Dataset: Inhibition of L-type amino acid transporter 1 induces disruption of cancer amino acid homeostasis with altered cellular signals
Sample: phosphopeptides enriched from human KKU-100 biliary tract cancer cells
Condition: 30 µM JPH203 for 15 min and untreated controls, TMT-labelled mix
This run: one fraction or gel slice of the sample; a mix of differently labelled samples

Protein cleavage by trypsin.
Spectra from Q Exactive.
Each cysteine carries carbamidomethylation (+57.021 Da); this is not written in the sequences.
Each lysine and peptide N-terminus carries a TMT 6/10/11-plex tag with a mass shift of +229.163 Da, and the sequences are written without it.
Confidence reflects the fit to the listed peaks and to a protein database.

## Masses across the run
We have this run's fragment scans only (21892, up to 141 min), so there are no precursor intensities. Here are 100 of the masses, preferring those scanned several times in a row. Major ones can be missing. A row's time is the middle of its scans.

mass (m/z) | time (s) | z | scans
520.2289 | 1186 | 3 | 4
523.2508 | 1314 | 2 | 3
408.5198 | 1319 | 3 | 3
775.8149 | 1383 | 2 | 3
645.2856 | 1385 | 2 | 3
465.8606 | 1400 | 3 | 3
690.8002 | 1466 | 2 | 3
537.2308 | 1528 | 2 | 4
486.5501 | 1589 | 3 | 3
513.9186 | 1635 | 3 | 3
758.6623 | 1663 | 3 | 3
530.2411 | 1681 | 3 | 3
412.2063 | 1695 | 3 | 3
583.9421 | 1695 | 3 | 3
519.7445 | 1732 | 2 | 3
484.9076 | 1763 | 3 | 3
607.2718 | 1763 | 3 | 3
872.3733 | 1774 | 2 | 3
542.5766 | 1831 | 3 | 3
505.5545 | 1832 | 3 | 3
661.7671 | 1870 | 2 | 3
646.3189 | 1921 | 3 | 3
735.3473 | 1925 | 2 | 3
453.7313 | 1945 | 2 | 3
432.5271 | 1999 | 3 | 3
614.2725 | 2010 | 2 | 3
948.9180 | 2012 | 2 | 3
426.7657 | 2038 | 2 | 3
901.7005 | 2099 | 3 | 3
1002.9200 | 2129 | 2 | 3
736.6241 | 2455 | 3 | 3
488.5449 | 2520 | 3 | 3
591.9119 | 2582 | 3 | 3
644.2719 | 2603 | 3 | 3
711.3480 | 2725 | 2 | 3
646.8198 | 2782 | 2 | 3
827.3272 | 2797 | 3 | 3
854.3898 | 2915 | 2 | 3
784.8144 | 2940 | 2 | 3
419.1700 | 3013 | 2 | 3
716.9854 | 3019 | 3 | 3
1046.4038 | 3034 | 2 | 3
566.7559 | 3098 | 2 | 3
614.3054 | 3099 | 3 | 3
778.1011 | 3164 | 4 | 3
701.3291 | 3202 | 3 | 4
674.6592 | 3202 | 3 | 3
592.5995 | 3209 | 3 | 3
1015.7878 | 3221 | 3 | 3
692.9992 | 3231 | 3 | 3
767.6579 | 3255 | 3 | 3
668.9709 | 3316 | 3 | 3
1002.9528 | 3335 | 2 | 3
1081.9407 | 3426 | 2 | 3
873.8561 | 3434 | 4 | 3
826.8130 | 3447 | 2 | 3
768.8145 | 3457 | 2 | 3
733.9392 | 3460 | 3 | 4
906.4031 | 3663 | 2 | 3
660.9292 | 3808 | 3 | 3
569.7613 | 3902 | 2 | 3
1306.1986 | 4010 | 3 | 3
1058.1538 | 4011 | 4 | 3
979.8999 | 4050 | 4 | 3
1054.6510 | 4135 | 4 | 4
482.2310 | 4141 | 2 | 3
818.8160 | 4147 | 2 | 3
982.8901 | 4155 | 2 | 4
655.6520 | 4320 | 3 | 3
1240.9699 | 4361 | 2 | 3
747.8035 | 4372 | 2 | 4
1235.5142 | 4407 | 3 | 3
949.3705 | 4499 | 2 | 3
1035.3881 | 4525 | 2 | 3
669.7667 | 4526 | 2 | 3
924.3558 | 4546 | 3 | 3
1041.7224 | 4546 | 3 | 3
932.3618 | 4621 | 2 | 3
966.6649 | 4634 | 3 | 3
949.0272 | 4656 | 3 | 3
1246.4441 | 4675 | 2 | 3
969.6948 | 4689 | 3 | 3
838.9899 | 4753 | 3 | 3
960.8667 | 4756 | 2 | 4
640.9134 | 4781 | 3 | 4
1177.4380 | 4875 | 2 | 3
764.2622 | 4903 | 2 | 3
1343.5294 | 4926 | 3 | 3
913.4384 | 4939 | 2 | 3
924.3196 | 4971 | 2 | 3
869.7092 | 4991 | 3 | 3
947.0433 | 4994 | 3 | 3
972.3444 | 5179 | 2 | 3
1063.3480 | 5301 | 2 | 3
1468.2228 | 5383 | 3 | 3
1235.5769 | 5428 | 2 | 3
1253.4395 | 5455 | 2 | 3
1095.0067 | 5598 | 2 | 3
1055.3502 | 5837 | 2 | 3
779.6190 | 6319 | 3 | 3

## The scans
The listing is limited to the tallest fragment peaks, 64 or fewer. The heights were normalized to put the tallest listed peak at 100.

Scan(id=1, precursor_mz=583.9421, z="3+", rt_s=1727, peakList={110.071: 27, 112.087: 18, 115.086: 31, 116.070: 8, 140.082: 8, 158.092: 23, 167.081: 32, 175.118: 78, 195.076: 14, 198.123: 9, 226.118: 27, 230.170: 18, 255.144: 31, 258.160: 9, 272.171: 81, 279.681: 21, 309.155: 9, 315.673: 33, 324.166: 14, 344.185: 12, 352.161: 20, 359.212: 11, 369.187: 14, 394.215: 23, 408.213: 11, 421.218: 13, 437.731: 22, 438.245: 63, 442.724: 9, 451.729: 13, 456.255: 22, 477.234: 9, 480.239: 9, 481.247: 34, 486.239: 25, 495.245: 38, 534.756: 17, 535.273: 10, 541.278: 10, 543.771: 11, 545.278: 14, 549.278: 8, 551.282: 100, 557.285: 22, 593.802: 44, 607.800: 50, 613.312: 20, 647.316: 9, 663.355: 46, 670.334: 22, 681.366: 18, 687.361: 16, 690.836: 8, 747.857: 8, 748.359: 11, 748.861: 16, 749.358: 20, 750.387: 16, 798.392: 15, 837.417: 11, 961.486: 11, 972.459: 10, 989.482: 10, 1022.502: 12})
Sequence: ERDGQSSPQPS(ph)PR
Estimated probability: 0.99
Protein: F-actin-uncapping protein LRRC16A (CARMIL1, Q5VZK9)
Peak annotations: 112.087 (R-17 immonium) | 158.092 (y1-17) | 175.118 (y1) | 198.123 (int(PQ-28)) | 226.118 (int(PQ)) | 230.170 (tag ion) | 255.144 (y2-17) | 258.160 (b2^2) | 272.171 (y2) | 315.673 (b3^2) | 344.185 (b4^2) | 359.212 (b1) | 408.213 (b5^2) | 438.245 (y4-98) | 442.724 (b6-18^2) | 451.729 (b6^2) | 486.239 (b7-18^2) | 495.245 (b7^2) | 543.771 (b8^2) | 551.282 (prec-98^3) | 607.800 (b9^2) | 613.312 (b3-17) | 647.316 (b10-18^2) | 663.355 (y6-98) | 670.334 (b4-17) | 687.361 (b4) | 690.836 (b11-98^2) | 750.387 (y7-98) | 798.392 (b5-17) | 837.417 (y8-98) | 961.486 (a7) | 972.459 (b7-17) | 989.482 (b7) | 1022.502 (y10-98)

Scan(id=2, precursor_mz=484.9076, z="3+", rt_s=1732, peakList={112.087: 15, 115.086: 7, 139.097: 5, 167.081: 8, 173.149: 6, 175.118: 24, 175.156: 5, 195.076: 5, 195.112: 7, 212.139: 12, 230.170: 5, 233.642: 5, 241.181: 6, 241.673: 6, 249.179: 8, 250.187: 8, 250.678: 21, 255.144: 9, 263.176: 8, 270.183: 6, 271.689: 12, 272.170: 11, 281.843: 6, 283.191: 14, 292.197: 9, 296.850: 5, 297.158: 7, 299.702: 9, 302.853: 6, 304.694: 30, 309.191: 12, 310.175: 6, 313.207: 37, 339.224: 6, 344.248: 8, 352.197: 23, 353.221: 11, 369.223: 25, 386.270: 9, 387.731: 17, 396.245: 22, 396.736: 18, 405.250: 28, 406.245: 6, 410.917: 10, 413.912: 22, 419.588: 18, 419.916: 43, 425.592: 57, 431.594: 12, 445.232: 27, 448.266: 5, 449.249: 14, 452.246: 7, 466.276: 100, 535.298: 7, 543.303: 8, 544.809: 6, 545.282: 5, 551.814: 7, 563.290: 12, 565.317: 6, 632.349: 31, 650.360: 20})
Sequence: RRT(ph)PS(ph)PPPR
Estimated probability: 0.99
Protein: Serine/arginine repetitive matrix protein 1 (SRRM1, Q8IYB3)
Peak annotations: 112.087 (R-17 immonium) | 175.118 (y1) | 230.170 (tag ion) | 233.642 (y4^2) | 255.144 (y2-17) | 263.176 (b2-17^2) | 271.689 (b2^2) | 272.170 (y2) | 313.207 (b3-98^2) | 352.197 (y3-17) | 369.223 (y3) | 386.270 (b1) | 445.232 (b5-98^2) | 448.266 (y4-18) | 449.249 (y4-17) | 452.246 (prec-98^3) | 466.276 (y4) | 535.298 (y5-98) | 632.349 (y6-98)

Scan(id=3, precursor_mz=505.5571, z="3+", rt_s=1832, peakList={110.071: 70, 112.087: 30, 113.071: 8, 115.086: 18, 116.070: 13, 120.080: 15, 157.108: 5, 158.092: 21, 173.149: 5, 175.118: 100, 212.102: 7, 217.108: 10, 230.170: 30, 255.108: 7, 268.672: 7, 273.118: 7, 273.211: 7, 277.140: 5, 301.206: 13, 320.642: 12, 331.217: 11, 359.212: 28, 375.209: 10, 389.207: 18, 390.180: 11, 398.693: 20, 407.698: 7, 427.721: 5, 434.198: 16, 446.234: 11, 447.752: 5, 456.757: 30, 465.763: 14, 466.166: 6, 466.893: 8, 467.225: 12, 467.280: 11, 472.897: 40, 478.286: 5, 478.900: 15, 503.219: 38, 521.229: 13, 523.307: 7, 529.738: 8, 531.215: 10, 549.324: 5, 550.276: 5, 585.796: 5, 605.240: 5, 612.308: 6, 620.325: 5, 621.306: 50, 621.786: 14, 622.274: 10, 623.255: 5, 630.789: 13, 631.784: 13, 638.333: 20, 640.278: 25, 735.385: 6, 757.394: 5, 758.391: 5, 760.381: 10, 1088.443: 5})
Sequence: EFDRHS(ph)GSDR
Estimated probability: 0.95
Protein: SERPINE1 mRNA-binding protein 1 (SERBP1, Q8NC51)
Peak annotations: 110.071 (H immonium) | 112.087 (R-17 immonium) | 120.080 (F immonium) | 157.108 (y1-18) | 158.092 (y1-17) | 175.118 (y1) | 230.170 (tag ion) | 273.118 (y2-17) | 320.642 (y6-98^2) | 331.217 (a1) | 359.212 (b1) | 389.207 (b4^2) | 398.693 (y7-98^2) | 434.198 (y4) | 472.897 (prec-98^3) | 478.286 (a2) | 503.219 (y5-98) | 529.738 (y9-98^2) | 621.306 (b3) | 621.786 (b9-98^2) | 640.278 (y6-98) | 760.381 (b4-17)

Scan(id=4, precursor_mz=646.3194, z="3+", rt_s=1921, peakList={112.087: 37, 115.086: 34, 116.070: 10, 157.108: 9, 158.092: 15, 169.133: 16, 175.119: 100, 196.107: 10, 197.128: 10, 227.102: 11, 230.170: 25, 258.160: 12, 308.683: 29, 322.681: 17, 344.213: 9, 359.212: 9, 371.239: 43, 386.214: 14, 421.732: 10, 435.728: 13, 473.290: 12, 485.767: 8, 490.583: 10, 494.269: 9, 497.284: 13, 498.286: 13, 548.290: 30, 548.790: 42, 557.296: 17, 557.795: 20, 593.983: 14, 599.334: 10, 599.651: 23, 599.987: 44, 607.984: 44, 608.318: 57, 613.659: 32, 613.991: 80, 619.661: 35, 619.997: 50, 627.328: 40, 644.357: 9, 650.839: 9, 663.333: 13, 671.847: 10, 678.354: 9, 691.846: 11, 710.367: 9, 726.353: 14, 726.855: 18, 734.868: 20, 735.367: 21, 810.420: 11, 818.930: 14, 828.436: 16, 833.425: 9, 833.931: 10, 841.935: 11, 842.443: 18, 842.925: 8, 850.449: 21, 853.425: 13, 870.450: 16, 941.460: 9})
Sequence: EREPEAASSRGS(ph)PVR
Estimated probability: 0.98
Protein: Ubiquitin carboxyl-terminal hydrolase 39 (USP39, Q53GS9)
Peak annotations: 112.087 (R-17 immonium) | 157.108 (y1-18) | 158.092 (y1-17) | 175.119 (y1) | 230.170 (tag ion) | 258.160 (b2^2) | 322.681 (b3^2) | 359.212 (b1) | 371.239 (y3) | 435.728 (b5^2) | 497.284 (y5-98) | 498.286 (b2-17) | 613.659 (prec-98^3) | 627.328 (b3-17) | 644.357 (b3) | 663.333 (b10-17^2) | 671.847 (b10^2) | 691.846 (b11-17^2) | 734.868 (b12-98^2) | 735.367 (b12-98^2 M+1) | 853.425 (b5-17) | 870.450 (b5)

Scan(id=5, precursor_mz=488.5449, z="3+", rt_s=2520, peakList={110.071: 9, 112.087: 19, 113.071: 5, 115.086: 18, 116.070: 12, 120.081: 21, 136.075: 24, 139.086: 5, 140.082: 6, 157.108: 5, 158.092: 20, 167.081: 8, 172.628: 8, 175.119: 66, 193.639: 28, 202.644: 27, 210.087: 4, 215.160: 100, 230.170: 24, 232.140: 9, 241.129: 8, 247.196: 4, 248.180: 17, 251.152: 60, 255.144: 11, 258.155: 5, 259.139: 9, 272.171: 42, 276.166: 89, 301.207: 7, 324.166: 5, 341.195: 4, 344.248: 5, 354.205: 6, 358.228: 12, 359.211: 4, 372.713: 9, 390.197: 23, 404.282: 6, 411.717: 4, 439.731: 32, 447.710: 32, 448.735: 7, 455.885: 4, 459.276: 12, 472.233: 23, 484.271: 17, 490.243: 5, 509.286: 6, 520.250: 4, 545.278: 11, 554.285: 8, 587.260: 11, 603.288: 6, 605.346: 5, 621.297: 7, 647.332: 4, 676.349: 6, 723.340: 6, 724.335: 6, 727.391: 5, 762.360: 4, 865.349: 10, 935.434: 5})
Sequence: RDYDDMS(ph)PR
Estimated probability: 0.99
Protein: Heterogeneous nuclear ribonucleoprotein K (HNRNPK, P61978)
Peak annotations: 112.087 (R-17 immonium) | 136.075 (Y immonium) | 157.108 (y1-18) | 158.092 (y1-17) | 175.119 (y1) | 193.639 (b1^2) | 230.170 (tag ion) | 251.152 (b2^2) | 255.144 (y2-17) | 272.171 (y2) | 341.195 (y3-98) | 390.197 (b4^2) | 447.710 (b5^2) | 455.885 (prec-98^3) | 472.233 (y4-98) | 484.271 (b2-17) | 587.260 (y5-98) | 647.332 (b3-17) | 762.360 (b4-17) | 865.349 (y7-98)

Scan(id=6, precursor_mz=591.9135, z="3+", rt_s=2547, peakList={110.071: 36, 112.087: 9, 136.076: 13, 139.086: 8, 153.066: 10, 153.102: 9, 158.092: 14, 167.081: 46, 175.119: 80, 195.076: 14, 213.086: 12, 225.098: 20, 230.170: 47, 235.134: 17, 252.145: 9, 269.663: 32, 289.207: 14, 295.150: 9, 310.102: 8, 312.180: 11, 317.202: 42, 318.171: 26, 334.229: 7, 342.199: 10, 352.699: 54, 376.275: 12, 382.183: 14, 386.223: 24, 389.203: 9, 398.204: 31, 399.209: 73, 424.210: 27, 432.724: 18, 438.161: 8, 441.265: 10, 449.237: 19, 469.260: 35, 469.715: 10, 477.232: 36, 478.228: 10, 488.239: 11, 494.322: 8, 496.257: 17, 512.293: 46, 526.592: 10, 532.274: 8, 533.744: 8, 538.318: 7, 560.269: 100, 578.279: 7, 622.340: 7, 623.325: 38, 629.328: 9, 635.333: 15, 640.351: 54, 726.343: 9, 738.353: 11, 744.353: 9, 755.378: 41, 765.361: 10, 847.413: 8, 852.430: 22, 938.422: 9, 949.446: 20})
Sequence: SCT(ph)PS(ph)PDQISHR
Estimated probability: 0.99
Protein: Zinc finger CCCH-type antiviral protein 1 (ZC3HAV1, Q7Z2W4)
Peak annotations: 110.071 (H immonium) | 112.087 (R-17 immonium) | 158.092 (y1-17) | 175.119 (y1) | 213.086 (int(PD)) | 225.098 (int(SH)) | 230.170 (tag ion) | 289.207 (a1) | 295.150 (y2-17) | 312.180 (y2) | 317.202 (b1) | 382.183 (y3-17) | 399.209 (y3) | 449.237 (a2) | 477.232 (b2) | 512.293 (y4) | 560.269 (b3-98) | 622.340 (y5-18) | 623.325 (y5-17) | 640.351 (y5) | 738.353 (y6-17) | 755.378 (y6) | 852.430 (y7)

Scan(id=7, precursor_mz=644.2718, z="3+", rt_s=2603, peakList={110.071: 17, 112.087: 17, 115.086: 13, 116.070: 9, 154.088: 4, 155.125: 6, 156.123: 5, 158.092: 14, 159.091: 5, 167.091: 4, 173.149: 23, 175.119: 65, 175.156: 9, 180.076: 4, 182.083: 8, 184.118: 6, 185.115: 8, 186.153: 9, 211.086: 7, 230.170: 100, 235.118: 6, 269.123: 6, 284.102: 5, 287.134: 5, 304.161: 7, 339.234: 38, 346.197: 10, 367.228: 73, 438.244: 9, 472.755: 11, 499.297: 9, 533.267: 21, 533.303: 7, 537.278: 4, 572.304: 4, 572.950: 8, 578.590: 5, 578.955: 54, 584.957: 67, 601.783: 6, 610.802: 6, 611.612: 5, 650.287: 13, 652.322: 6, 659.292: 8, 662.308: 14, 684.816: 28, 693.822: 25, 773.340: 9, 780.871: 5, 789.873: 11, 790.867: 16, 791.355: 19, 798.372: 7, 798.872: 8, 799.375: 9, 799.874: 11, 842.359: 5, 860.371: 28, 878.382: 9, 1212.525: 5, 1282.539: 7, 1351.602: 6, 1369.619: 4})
Sequence: HPS(ph)WRS(ph)EETQER
Estimated probability: 0.99
Protein: Eukaryotic translation initiation factor 4B (EIF4B, P23588)
Peak annotations: 110.071 (H immonium) | 112.087 (R-17 immonium) | 158.092 (y1-17) | 159.091 (W immonium) | 175.119 (y1) | 184.118 (b1^2) | 230.170 (tag ion) | 287.134 (y2-17) | 304.161 (y2) | 339.234 (a1) | 367.228 (b1) | 438.244 (b5-98^2) | 533.267 (y4) | 533.303 (b3-98) | 601.783 (y9-98^2) | 611.612 (prec-98^3) | 662.308 (y5) | 773.340 (y6-18) | 791.355 (y6) | 860.371 (y7-98)

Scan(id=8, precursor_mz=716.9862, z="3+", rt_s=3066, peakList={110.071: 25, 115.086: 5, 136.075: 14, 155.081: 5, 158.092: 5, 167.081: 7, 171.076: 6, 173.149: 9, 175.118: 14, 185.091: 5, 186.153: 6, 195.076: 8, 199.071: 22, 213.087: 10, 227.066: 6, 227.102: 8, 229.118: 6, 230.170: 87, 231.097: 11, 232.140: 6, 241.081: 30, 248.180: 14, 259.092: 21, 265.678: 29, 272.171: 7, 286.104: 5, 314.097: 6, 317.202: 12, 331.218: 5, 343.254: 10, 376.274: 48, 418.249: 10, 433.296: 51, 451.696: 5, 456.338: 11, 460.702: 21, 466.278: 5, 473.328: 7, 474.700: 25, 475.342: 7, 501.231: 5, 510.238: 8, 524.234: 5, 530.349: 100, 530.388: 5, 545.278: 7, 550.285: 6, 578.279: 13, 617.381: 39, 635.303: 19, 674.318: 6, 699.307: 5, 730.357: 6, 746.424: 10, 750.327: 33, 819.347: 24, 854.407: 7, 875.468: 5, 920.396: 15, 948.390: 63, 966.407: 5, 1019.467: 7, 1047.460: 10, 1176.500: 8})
Sequence: STCGDS(ph)EVEEESPGK
Estimated probability: 0.99
Protein: Bromodomain-containing protein 1 (BRD1, O95696)
Peak annotations: 155.081 (int(PG)) | 167.081 (int(SP-18)) | 185.091 (int(SP)) | 229.118 (int(EV)) | 230.170 (tag ion) | 231.097 (int(EE-28)) | 241.081 (int(EE-18)) | 259.092 (int(EE)) | 265.678 (y3^2) | 317.202 (b1) | 376.274 (y1) | 418.249 (b2) | 433.296 (y2) | 530.349 (y3) | 550.285 (a3) | 578.279 (b3) | 617.381 (y4) | 635.303 (b4) | 746.424 (y5) | 750.327 (b5) | 819.347 (b6-98) | 875.468 (y6) | 948.390 (b7-98) | 1047.460 (b8-98) | 1176.500 (b9-98)

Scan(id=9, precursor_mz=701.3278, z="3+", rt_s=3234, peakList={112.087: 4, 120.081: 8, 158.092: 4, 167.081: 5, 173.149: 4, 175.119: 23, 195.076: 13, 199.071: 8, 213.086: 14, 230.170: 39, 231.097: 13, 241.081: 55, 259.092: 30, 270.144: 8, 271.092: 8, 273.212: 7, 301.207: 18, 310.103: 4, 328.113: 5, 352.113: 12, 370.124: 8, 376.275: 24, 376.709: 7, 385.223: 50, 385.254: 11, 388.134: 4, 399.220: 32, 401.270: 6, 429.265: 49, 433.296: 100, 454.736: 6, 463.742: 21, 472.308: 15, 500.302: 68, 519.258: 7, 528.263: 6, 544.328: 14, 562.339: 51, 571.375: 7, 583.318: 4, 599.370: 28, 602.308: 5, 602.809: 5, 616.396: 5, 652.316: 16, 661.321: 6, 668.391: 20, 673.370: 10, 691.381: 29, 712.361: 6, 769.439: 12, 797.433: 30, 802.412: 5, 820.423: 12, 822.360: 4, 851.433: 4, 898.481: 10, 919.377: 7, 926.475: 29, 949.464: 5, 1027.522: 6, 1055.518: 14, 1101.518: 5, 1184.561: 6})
Sequence: AQAVS(ph)EEEEEEEGK
Estimated probability: 0.99
Protein: ATP-dependent RNA helicase DDX24 (DDX24, Q9GZR7)
Peak annotations: 230.170 (tag ion) | 231.097 (int(EE-28)) | 241.081 (int(EE-18)) | 259.092 (int(EE)) | 273.212 (a1) | 301.207 (b1) | 370.124 (int(EEE-18)) | 376.275 (y1) | 388.134 (int(EEE)) | 401.270 (a2) | 429.265 (b2) | 433.296 (y2) | 472.308 (a3) | 500.302 (b3) | 544.328 (y3-18) | 562.339 (y3) | 571.375 (a4) | 599.370 (b4) | 668.391 (b5-98) | 673.370 (y4-18) | 691.381 (y4) | 797.433 (b6-98) | 802.412 (y5-18) | 820.423 (y5) | 926.475 (b7-98) | 949.464 (y6) | 1055.518 (b8-98) | 1184.561 (b9-98)

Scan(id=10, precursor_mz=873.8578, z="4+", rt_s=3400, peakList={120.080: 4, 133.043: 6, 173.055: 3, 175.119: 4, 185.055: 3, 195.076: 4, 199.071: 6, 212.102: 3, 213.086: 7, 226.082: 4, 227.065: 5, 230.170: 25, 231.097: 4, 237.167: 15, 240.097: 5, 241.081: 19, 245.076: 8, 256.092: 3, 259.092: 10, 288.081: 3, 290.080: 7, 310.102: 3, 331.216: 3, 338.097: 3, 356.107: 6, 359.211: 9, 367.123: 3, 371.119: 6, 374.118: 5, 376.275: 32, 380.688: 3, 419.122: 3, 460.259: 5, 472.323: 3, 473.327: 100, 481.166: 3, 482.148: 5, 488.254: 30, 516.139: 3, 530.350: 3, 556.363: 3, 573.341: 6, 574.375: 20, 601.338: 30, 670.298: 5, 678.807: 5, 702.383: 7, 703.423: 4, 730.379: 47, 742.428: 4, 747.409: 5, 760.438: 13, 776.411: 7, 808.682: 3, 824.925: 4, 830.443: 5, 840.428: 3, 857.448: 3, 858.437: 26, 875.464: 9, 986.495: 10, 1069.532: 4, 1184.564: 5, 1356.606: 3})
Sequence: EELEQQT(ph)DGDCEEDEEEENDGETPK
Estimated probability: 0.99
Protein: Translocation protein SEC62 (SEC62, Q99442)
Peak annotations: 133.043 (C(cam) immonium) | 173.055 (int(DG)) | 213.086 (int(ET-18)) | 227.065 (int(ED-18)) | 230.170 (tag ion) | 231.097 (int(ET)) | 237.167 (y2^2) | 241.081 (int(EE-18)) | 245.076 (int(ED)) | 259.092 (int(EE)) | 288.081 (int(DGD)) | 290.080 (int(CE)) | 331.216 (a1) | 356.107 (int(EED-18)) | 359.211 (b1) | 374.118 (int(EED)) | 376.275 (y1) | 419.122 (int(CEE)) | 460.259 (a2) | 473.327 (y2) | 488.254 (b2) | 556.363 (y3-18) | 573.341 (a3) | 574.375 (y3) | 601.338 (b3) | 702.383 (a4) | 703.423 (y4) | 730.379 (b4) | 742.428 (y5-18) | 760.438 (y5) | 830.443 (a5) | 840.428 (b5-18) | 857.448 (y6-18) | 858.437 (b5) | 875.464 (y6) | 986.495 (b6) | 1069.532 (b7-98) | 1184.564 (b8-98) | 1356.606 (b10-98)

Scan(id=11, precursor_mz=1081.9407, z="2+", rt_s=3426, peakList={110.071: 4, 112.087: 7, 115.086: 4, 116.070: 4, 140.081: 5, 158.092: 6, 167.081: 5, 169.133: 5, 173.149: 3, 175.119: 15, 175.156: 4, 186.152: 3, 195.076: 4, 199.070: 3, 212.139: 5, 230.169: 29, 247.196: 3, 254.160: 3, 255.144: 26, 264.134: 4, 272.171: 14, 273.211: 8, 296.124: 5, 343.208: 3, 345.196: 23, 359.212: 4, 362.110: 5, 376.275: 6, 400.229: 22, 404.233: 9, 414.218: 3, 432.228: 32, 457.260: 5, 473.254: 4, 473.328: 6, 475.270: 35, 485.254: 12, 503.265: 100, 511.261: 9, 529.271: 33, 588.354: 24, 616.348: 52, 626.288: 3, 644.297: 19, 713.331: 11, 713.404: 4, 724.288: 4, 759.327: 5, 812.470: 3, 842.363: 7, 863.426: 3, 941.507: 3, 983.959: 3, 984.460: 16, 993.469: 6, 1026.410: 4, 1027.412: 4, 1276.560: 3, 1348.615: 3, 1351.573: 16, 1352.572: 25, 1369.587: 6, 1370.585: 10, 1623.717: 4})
Sequence: DSAIPVES(ph)DT(ph)DDEGAPR
Estimated probability: 0.99
Protein: 60S ribosomal export protein NMD3 (NMD3, Q96D46)
Peak annotations: 112.087 (R-17 immonium) | 158.092 (y1-17) | 175.119 (y1) | 230.169 (tag ion) | 254.160 (y2-18) | 255.144 (y2-17) | 272.171 (y2) | 343.208 (y3) | 345.196 (b1) | 400.229 (y4) | 404.233 (a2) | 414.218 (b2-18) | 432.228 (b2) | 475.270 (a3) | 485.254 (b3-18) | 503.265 (b3) | 511.261 (y5-18) | 529.271 (y5) | 588.354 (a4) | 616.348 (b4) | 626.288 (y6-18) | 644.297 (y6) | 713.404 (b5) | 759.327 (y7) | 812.470 (b6) | 842.363 (y8-98) | 941.507 (b7)

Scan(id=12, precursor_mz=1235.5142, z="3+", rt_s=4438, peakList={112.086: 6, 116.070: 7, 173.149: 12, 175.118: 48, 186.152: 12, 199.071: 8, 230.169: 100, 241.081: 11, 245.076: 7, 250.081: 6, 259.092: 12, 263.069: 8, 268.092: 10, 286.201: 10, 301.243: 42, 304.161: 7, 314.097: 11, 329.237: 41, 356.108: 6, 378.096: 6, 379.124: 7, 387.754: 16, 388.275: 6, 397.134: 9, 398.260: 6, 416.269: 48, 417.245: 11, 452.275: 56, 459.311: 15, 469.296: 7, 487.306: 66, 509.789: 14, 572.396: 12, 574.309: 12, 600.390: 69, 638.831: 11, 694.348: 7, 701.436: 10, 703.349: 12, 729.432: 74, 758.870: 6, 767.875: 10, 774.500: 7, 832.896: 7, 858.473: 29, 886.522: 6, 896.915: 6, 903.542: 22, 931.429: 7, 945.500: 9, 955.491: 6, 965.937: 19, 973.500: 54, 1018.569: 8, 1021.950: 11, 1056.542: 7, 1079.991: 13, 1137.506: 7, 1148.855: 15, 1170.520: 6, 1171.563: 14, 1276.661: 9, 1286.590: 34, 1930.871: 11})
Sequence: VSALEEDM(ox)DDVES(ph)S(ph)EEEEEEDEKLER
Estimated probability: 0.99
Protein: Pre-mRNA-splicing factor 38A (PRPF38A, Q8NAV1)
Peak annotations: 112.086 (R-17 immonium) | 175.118 (y1) | 230.169 (tag ion) | 241.081 (int(EE-18)) | 245.076 (int(ED)) | 259.092 (int(EE)) | 263.069 (int(DM(ox))) | 301.243 (a1) | 304.161 (y2) | 329.237 (b1) | 378.096 (int(DM(ox)D)) | 387.754 (y4^2) | 388.275 (a2) | 398.260 (b2-18) | 416.269 (b2) | 417.245 (y3) | 452.275 (y5^2) | 459.311 (a3) | 469.296 (b3-18) | 487.306 (b3) | 509.789 (y6^2) | 572.396 (a4) | 574.309 (y7^2) | 600.390 (b4) | 638.831 (y8^2) | 694.348 (y9-18^2) | 701.436 (a5) | 703.349 (y9^2) | 729.432 (b5) | 758.870 (y10-18^2) | 767.875 (y10^2) | 774.500 (y4) | 858.473 (b6) | 886.522 (y5-17) | 896.915 (y12^2) | 903.542 (y5) | 931.429 (y13-98^2) | 945.500 (a7) | 955.491 (b7-18) | 973.500 (b7) | 1018.569 (y6) | 1056.542 (b8-64) | 1171.563 (b9-64) | 1276.661 (y8) | 1286.590 (b10-64)

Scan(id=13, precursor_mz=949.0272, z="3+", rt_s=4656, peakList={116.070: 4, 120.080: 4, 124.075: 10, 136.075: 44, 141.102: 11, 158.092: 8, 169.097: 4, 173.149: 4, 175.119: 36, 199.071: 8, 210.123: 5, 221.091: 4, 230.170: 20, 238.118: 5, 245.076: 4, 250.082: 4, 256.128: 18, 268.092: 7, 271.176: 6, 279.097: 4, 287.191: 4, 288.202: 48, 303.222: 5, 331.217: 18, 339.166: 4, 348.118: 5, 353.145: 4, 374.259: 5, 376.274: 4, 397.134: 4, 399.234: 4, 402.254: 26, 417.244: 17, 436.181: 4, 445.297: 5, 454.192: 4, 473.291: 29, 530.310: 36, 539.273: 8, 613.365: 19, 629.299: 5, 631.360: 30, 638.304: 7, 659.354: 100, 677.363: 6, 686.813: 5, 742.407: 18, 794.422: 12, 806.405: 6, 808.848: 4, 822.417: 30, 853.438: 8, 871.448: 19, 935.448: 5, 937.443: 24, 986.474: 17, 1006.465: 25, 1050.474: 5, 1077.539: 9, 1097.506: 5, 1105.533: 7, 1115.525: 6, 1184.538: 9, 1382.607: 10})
Sequence: TAAGEYDS(ph)VS(ph)ES(ph)EDEEM(ox)LEIR
Estimated probability: 0.95
Protein: GTP-binding protein 4 (GTPBP4, Q9BZE4)
Peak annotations: 136.075 (Y immonium) | 158.092 (y1-17) | 175.119 (y1) | 230.170 (tag ion) | 245.076 (int(ED)) | 271.176 (y2-17) | 279.097 (int(YD)) | 288.202 (y2) | 303.222 (a1) | 331.217 (b1) | 374.259 (a2) | 399.234 (y3-18) | 402.254 (b2) | 417.244 (y3) | 445.297 (a3) | 473.291 (b3) | 530.310 (b4) | 613.365 (y5-64) | 631.360 (a5) | 659.354 (b5) | 677.363 (y5) | 742.407 (y6-64) | 794.422 (a6) | 806.405 (y6) | 822.417 (b6) | 871.448 (y7-64) | 935.448 (y7) | 937.443 (b7) | 986.474 (y8-64) | 1006.465 (b8-98) | 1050.474 (y8) | 1105.533 (b9-98) | 1115.525 (y9-64)

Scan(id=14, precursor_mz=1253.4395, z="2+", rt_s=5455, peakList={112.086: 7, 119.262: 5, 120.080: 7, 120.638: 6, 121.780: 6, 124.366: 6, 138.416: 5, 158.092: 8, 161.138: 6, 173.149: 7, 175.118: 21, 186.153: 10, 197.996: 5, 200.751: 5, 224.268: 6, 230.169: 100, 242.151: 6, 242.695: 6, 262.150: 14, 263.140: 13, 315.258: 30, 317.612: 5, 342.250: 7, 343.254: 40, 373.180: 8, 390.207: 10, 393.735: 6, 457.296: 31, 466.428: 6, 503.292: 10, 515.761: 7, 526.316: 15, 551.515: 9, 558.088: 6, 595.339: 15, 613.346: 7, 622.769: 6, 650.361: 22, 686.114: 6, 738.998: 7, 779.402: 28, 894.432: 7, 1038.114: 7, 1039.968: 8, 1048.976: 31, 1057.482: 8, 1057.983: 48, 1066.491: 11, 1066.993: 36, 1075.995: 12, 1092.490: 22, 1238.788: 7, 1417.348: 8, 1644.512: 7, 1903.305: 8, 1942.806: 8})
Sequence: INS(ph)S(ph)GES(ph)GDES(ph)DEFLQSR
Estimated probability: 0.85
Other candidates: something else (confidence 0.15)
Protein: Eukaryotic translation initiation factor 5B (EIF5B, O60841)
Peak annotations: 112.086 (R-17 immonium) | 120.080 (F immonium) | 158.092 (y1-17) | 175.118 (y1) | 230.169 (tag ion) | 262.150 (y2) | 315.258 (a1) | 343.254 (b1) | 373.180 (y3-17) | 390.207 (y3) | 457.296 (b2) | 503.292 (y4) | 526.316 (b3-98) | 650.361 (y5) | 779.402 (y6) | 894.432 (y7) | 1092.490 (y9-98)

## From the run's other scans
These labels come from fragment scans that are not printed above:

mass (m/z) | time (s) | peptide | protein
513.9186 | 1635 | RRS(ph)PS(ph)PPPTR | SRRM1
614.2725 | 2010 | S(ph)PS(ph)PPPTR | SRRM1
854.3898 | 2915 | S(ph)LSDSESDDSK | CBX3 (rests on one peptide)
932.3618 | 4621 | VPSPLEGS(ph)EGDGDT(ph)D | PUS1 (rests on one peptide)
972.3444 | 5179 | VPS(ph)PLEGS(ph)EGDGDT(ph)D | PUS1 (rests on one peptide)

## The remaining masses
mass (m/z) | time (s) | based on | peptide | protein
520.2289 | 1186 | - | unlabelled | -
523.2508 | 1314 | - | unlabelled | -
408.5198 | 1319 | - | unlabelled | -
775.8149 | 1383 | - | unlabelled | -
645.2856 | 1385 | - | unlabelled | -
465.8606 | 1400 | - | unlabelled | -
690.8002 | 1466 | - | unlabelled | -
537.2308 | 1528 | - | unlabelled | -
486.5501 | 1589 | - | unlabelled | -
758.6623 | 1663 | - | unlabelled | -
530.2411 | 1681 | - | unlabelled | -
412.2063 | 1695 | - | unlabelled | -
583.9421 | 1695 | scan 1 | ERDGQSSPQPS(ph)PR | CARMIL1
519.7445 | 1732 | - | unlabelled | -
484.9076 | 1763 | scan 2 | RRT(ph)PS(ph)PPPR | SRRM1
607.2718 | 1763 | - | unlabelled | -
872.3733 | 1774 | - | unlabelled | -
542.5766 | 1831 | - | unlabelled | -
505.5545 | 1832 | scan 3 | EFDRHS(ph)GSDR | SERBP1
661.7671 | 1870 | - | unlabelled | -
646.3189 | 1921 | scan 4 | EREPEAASSRGS(ph)PVR | USP39
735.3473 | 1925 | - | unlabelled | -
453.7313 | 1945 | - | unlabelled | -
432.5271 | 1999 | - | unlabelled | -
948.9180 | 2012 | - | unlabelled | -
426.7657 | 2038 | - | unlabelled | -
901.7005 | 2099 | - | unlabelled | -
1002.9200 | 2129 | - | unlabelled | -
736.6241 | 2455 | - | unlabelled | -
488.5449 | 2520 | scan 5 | RDYDDMS(ph)PR | HNRNPK
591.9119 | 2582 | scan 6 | SCT(ph)PS(ph)PDQISHR | ZC3HAV1
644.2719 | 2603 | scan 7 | HPS(ph)WRS(ph)EETQER | EIF4B
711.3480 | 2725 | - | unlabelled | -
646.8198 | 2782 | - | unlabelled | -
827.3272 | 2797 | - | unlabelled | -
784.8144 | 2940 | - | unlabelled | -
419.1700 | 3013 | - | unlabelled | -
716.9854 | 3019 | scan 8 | STCGDS(ph)EVEEESPGK | BRD1
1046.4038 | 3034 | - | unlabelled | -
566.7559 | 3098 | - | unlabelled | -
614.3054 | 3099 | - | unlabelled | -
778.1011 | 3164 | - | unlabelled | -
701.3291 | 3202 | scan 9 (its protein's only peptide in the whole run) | AQAVS(ph)EEEEEEEGK | DDX24 (rests on one peptide)
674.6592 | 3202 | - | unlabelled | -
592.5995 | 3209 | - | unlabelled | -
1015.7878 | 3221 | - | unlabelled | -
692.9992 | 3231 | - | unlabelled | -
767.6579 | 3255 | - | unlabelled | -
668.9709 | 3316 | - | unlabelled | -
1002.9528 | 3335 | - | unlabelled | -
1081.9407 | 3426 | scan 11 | DSAIPVES(ph)DT(ph)DDEGAPR | NMD3
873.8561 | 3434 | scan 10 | EELEQQT(ph)DGDCEEDEEEENDGETPK | SEC62
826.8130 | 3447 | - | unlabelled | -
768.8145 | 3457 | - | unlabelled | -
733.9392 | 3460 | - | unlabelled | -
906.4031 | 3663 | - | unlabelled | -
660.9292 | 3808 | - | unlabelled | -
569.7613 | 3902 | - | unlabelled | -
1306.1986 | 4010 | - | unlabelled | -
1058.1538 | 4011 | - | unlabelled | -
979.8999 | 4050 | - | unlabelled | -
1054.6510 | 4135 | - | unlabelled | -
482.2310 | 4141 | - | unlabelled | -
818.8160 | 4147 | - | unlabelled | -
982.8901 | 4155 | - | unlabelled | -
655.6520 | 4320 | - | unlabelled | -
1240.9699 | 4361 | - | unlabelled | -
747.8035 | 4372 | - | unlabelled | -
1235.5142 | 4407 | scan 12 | VSALEEDM(ox)DDVES(ph)S(ph)EEEEEEDEKLER | PRPF38A
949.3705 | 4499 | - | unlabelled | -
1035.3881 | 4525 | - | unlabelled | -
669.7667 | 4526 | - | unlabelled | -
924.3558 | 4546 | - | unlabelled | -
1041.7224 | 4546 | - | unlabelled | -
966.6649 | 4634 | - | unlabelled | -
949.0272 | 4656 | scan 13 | TAAGEYDS(ph)VS(ph)ES(ph)EDEEM(ox)LEIR | GTPBP4
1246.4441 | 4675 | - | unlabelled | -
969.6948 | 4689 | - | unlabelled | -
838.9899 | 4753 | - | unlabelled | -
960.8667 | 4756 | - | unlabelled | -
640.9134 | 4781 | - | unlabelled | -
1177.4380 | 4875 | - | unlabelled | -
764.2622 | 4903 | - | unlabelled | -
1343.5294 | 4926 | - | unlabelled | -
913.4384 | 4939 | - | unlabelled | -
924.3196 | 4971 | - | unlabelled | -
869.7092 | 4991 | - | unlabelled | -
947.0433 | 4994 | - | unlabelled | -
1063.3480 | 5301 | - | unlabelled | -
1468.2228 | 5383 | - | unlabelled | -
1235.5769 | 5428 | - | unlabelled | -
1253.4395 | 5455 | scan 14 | INS(ph)S(ph)GES(ph)GDES(ph)DEFLQSR | EIF5B
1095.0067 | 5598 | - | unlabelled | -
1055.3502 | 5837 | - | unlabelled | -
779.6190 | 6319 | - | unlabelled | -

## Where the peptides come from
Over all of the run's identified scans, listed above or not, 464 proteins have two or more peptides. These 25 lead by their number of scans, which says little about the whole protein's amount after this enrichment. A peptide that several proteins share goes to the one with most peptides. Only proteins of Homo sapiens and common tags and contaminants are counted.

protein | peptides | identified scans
Calnexin (CANX, P27824) | 7 | 203
Serine/arginine repetitive matrix protein 2 (SRRM2, Q9UQ35) | 51 | 132
Heat shock protein HSP 90-beta (HSP90AB1, P08238) (or a close relative) | 8 | 122
Serine/arginine repetitive matrix protein 1 (SRRM1, Q8IYB3) | 26 | 93
Nucleophosmin (NPM1, P06748) | 26 | 60
Prostaglandin E synthase 3 (PTGES3, Q15185) | 3 | 47
BUD13 homolog (BUD13, Q9BRD0) | 15 | 41
Nucleolin (NCL, P19338) | 8 | 40
Heterogeneous nuclear ribonucleoprotein K (HNRNPK, P61978) | 5 | 37
Eukaryotic translation initiation factor 4B (EIF4B, P23588) | 11 | 36
RNA-binding motif protein, X chromosome (RBMX, P38159) | 9 | 28
DNA topoisomerase 2-alpha (TOP2A, P11388) | 6 | 27
H/ACA ribonucleoprotein complex subunit DKC1 (DKC1, O60832) | 2 | 27
Tight junction protein 2 (TJP2, Q9UDY2) | 12 | 26
Protein IWS1 homolog (IWS1, Q96ST2) | 10 | 26
Myosin-9 (MYH9, P35579) | 9 | 25
DNA replication licensing factor MCM2 (MCM2, P49736) | 6 | 25
RNA-binding protein Raly (RALY, Q9UKM9) | 2 | 25
Bcl-2-associated transcription factor 1 (BCLAF1, Q9NYF8) | 10 | 24
Nuclear ubiquitous casein and cyclin-dependent kinase substrate 1 (NUCKS1, Q9H1E3) | 6 | 23
ATP-dependent RNA helicase DDX54 (DDX54, Q8TDD1) | 4 | 23
Zinc finger CCCH domain-containing protein 18 (ZC3H18, Q86VM9) | 12 | 22
Zinc finger CCCH domain-containing protein 13 (ZC3H13, Q5T200) | 14 | 21
Thyroid hormone receptor-associated protein 3 (THRAP3, Q9Y2W1) | 9 | 20
RNA-binding protein 12B (RBM12B, Q8IXT5) | 10 | 19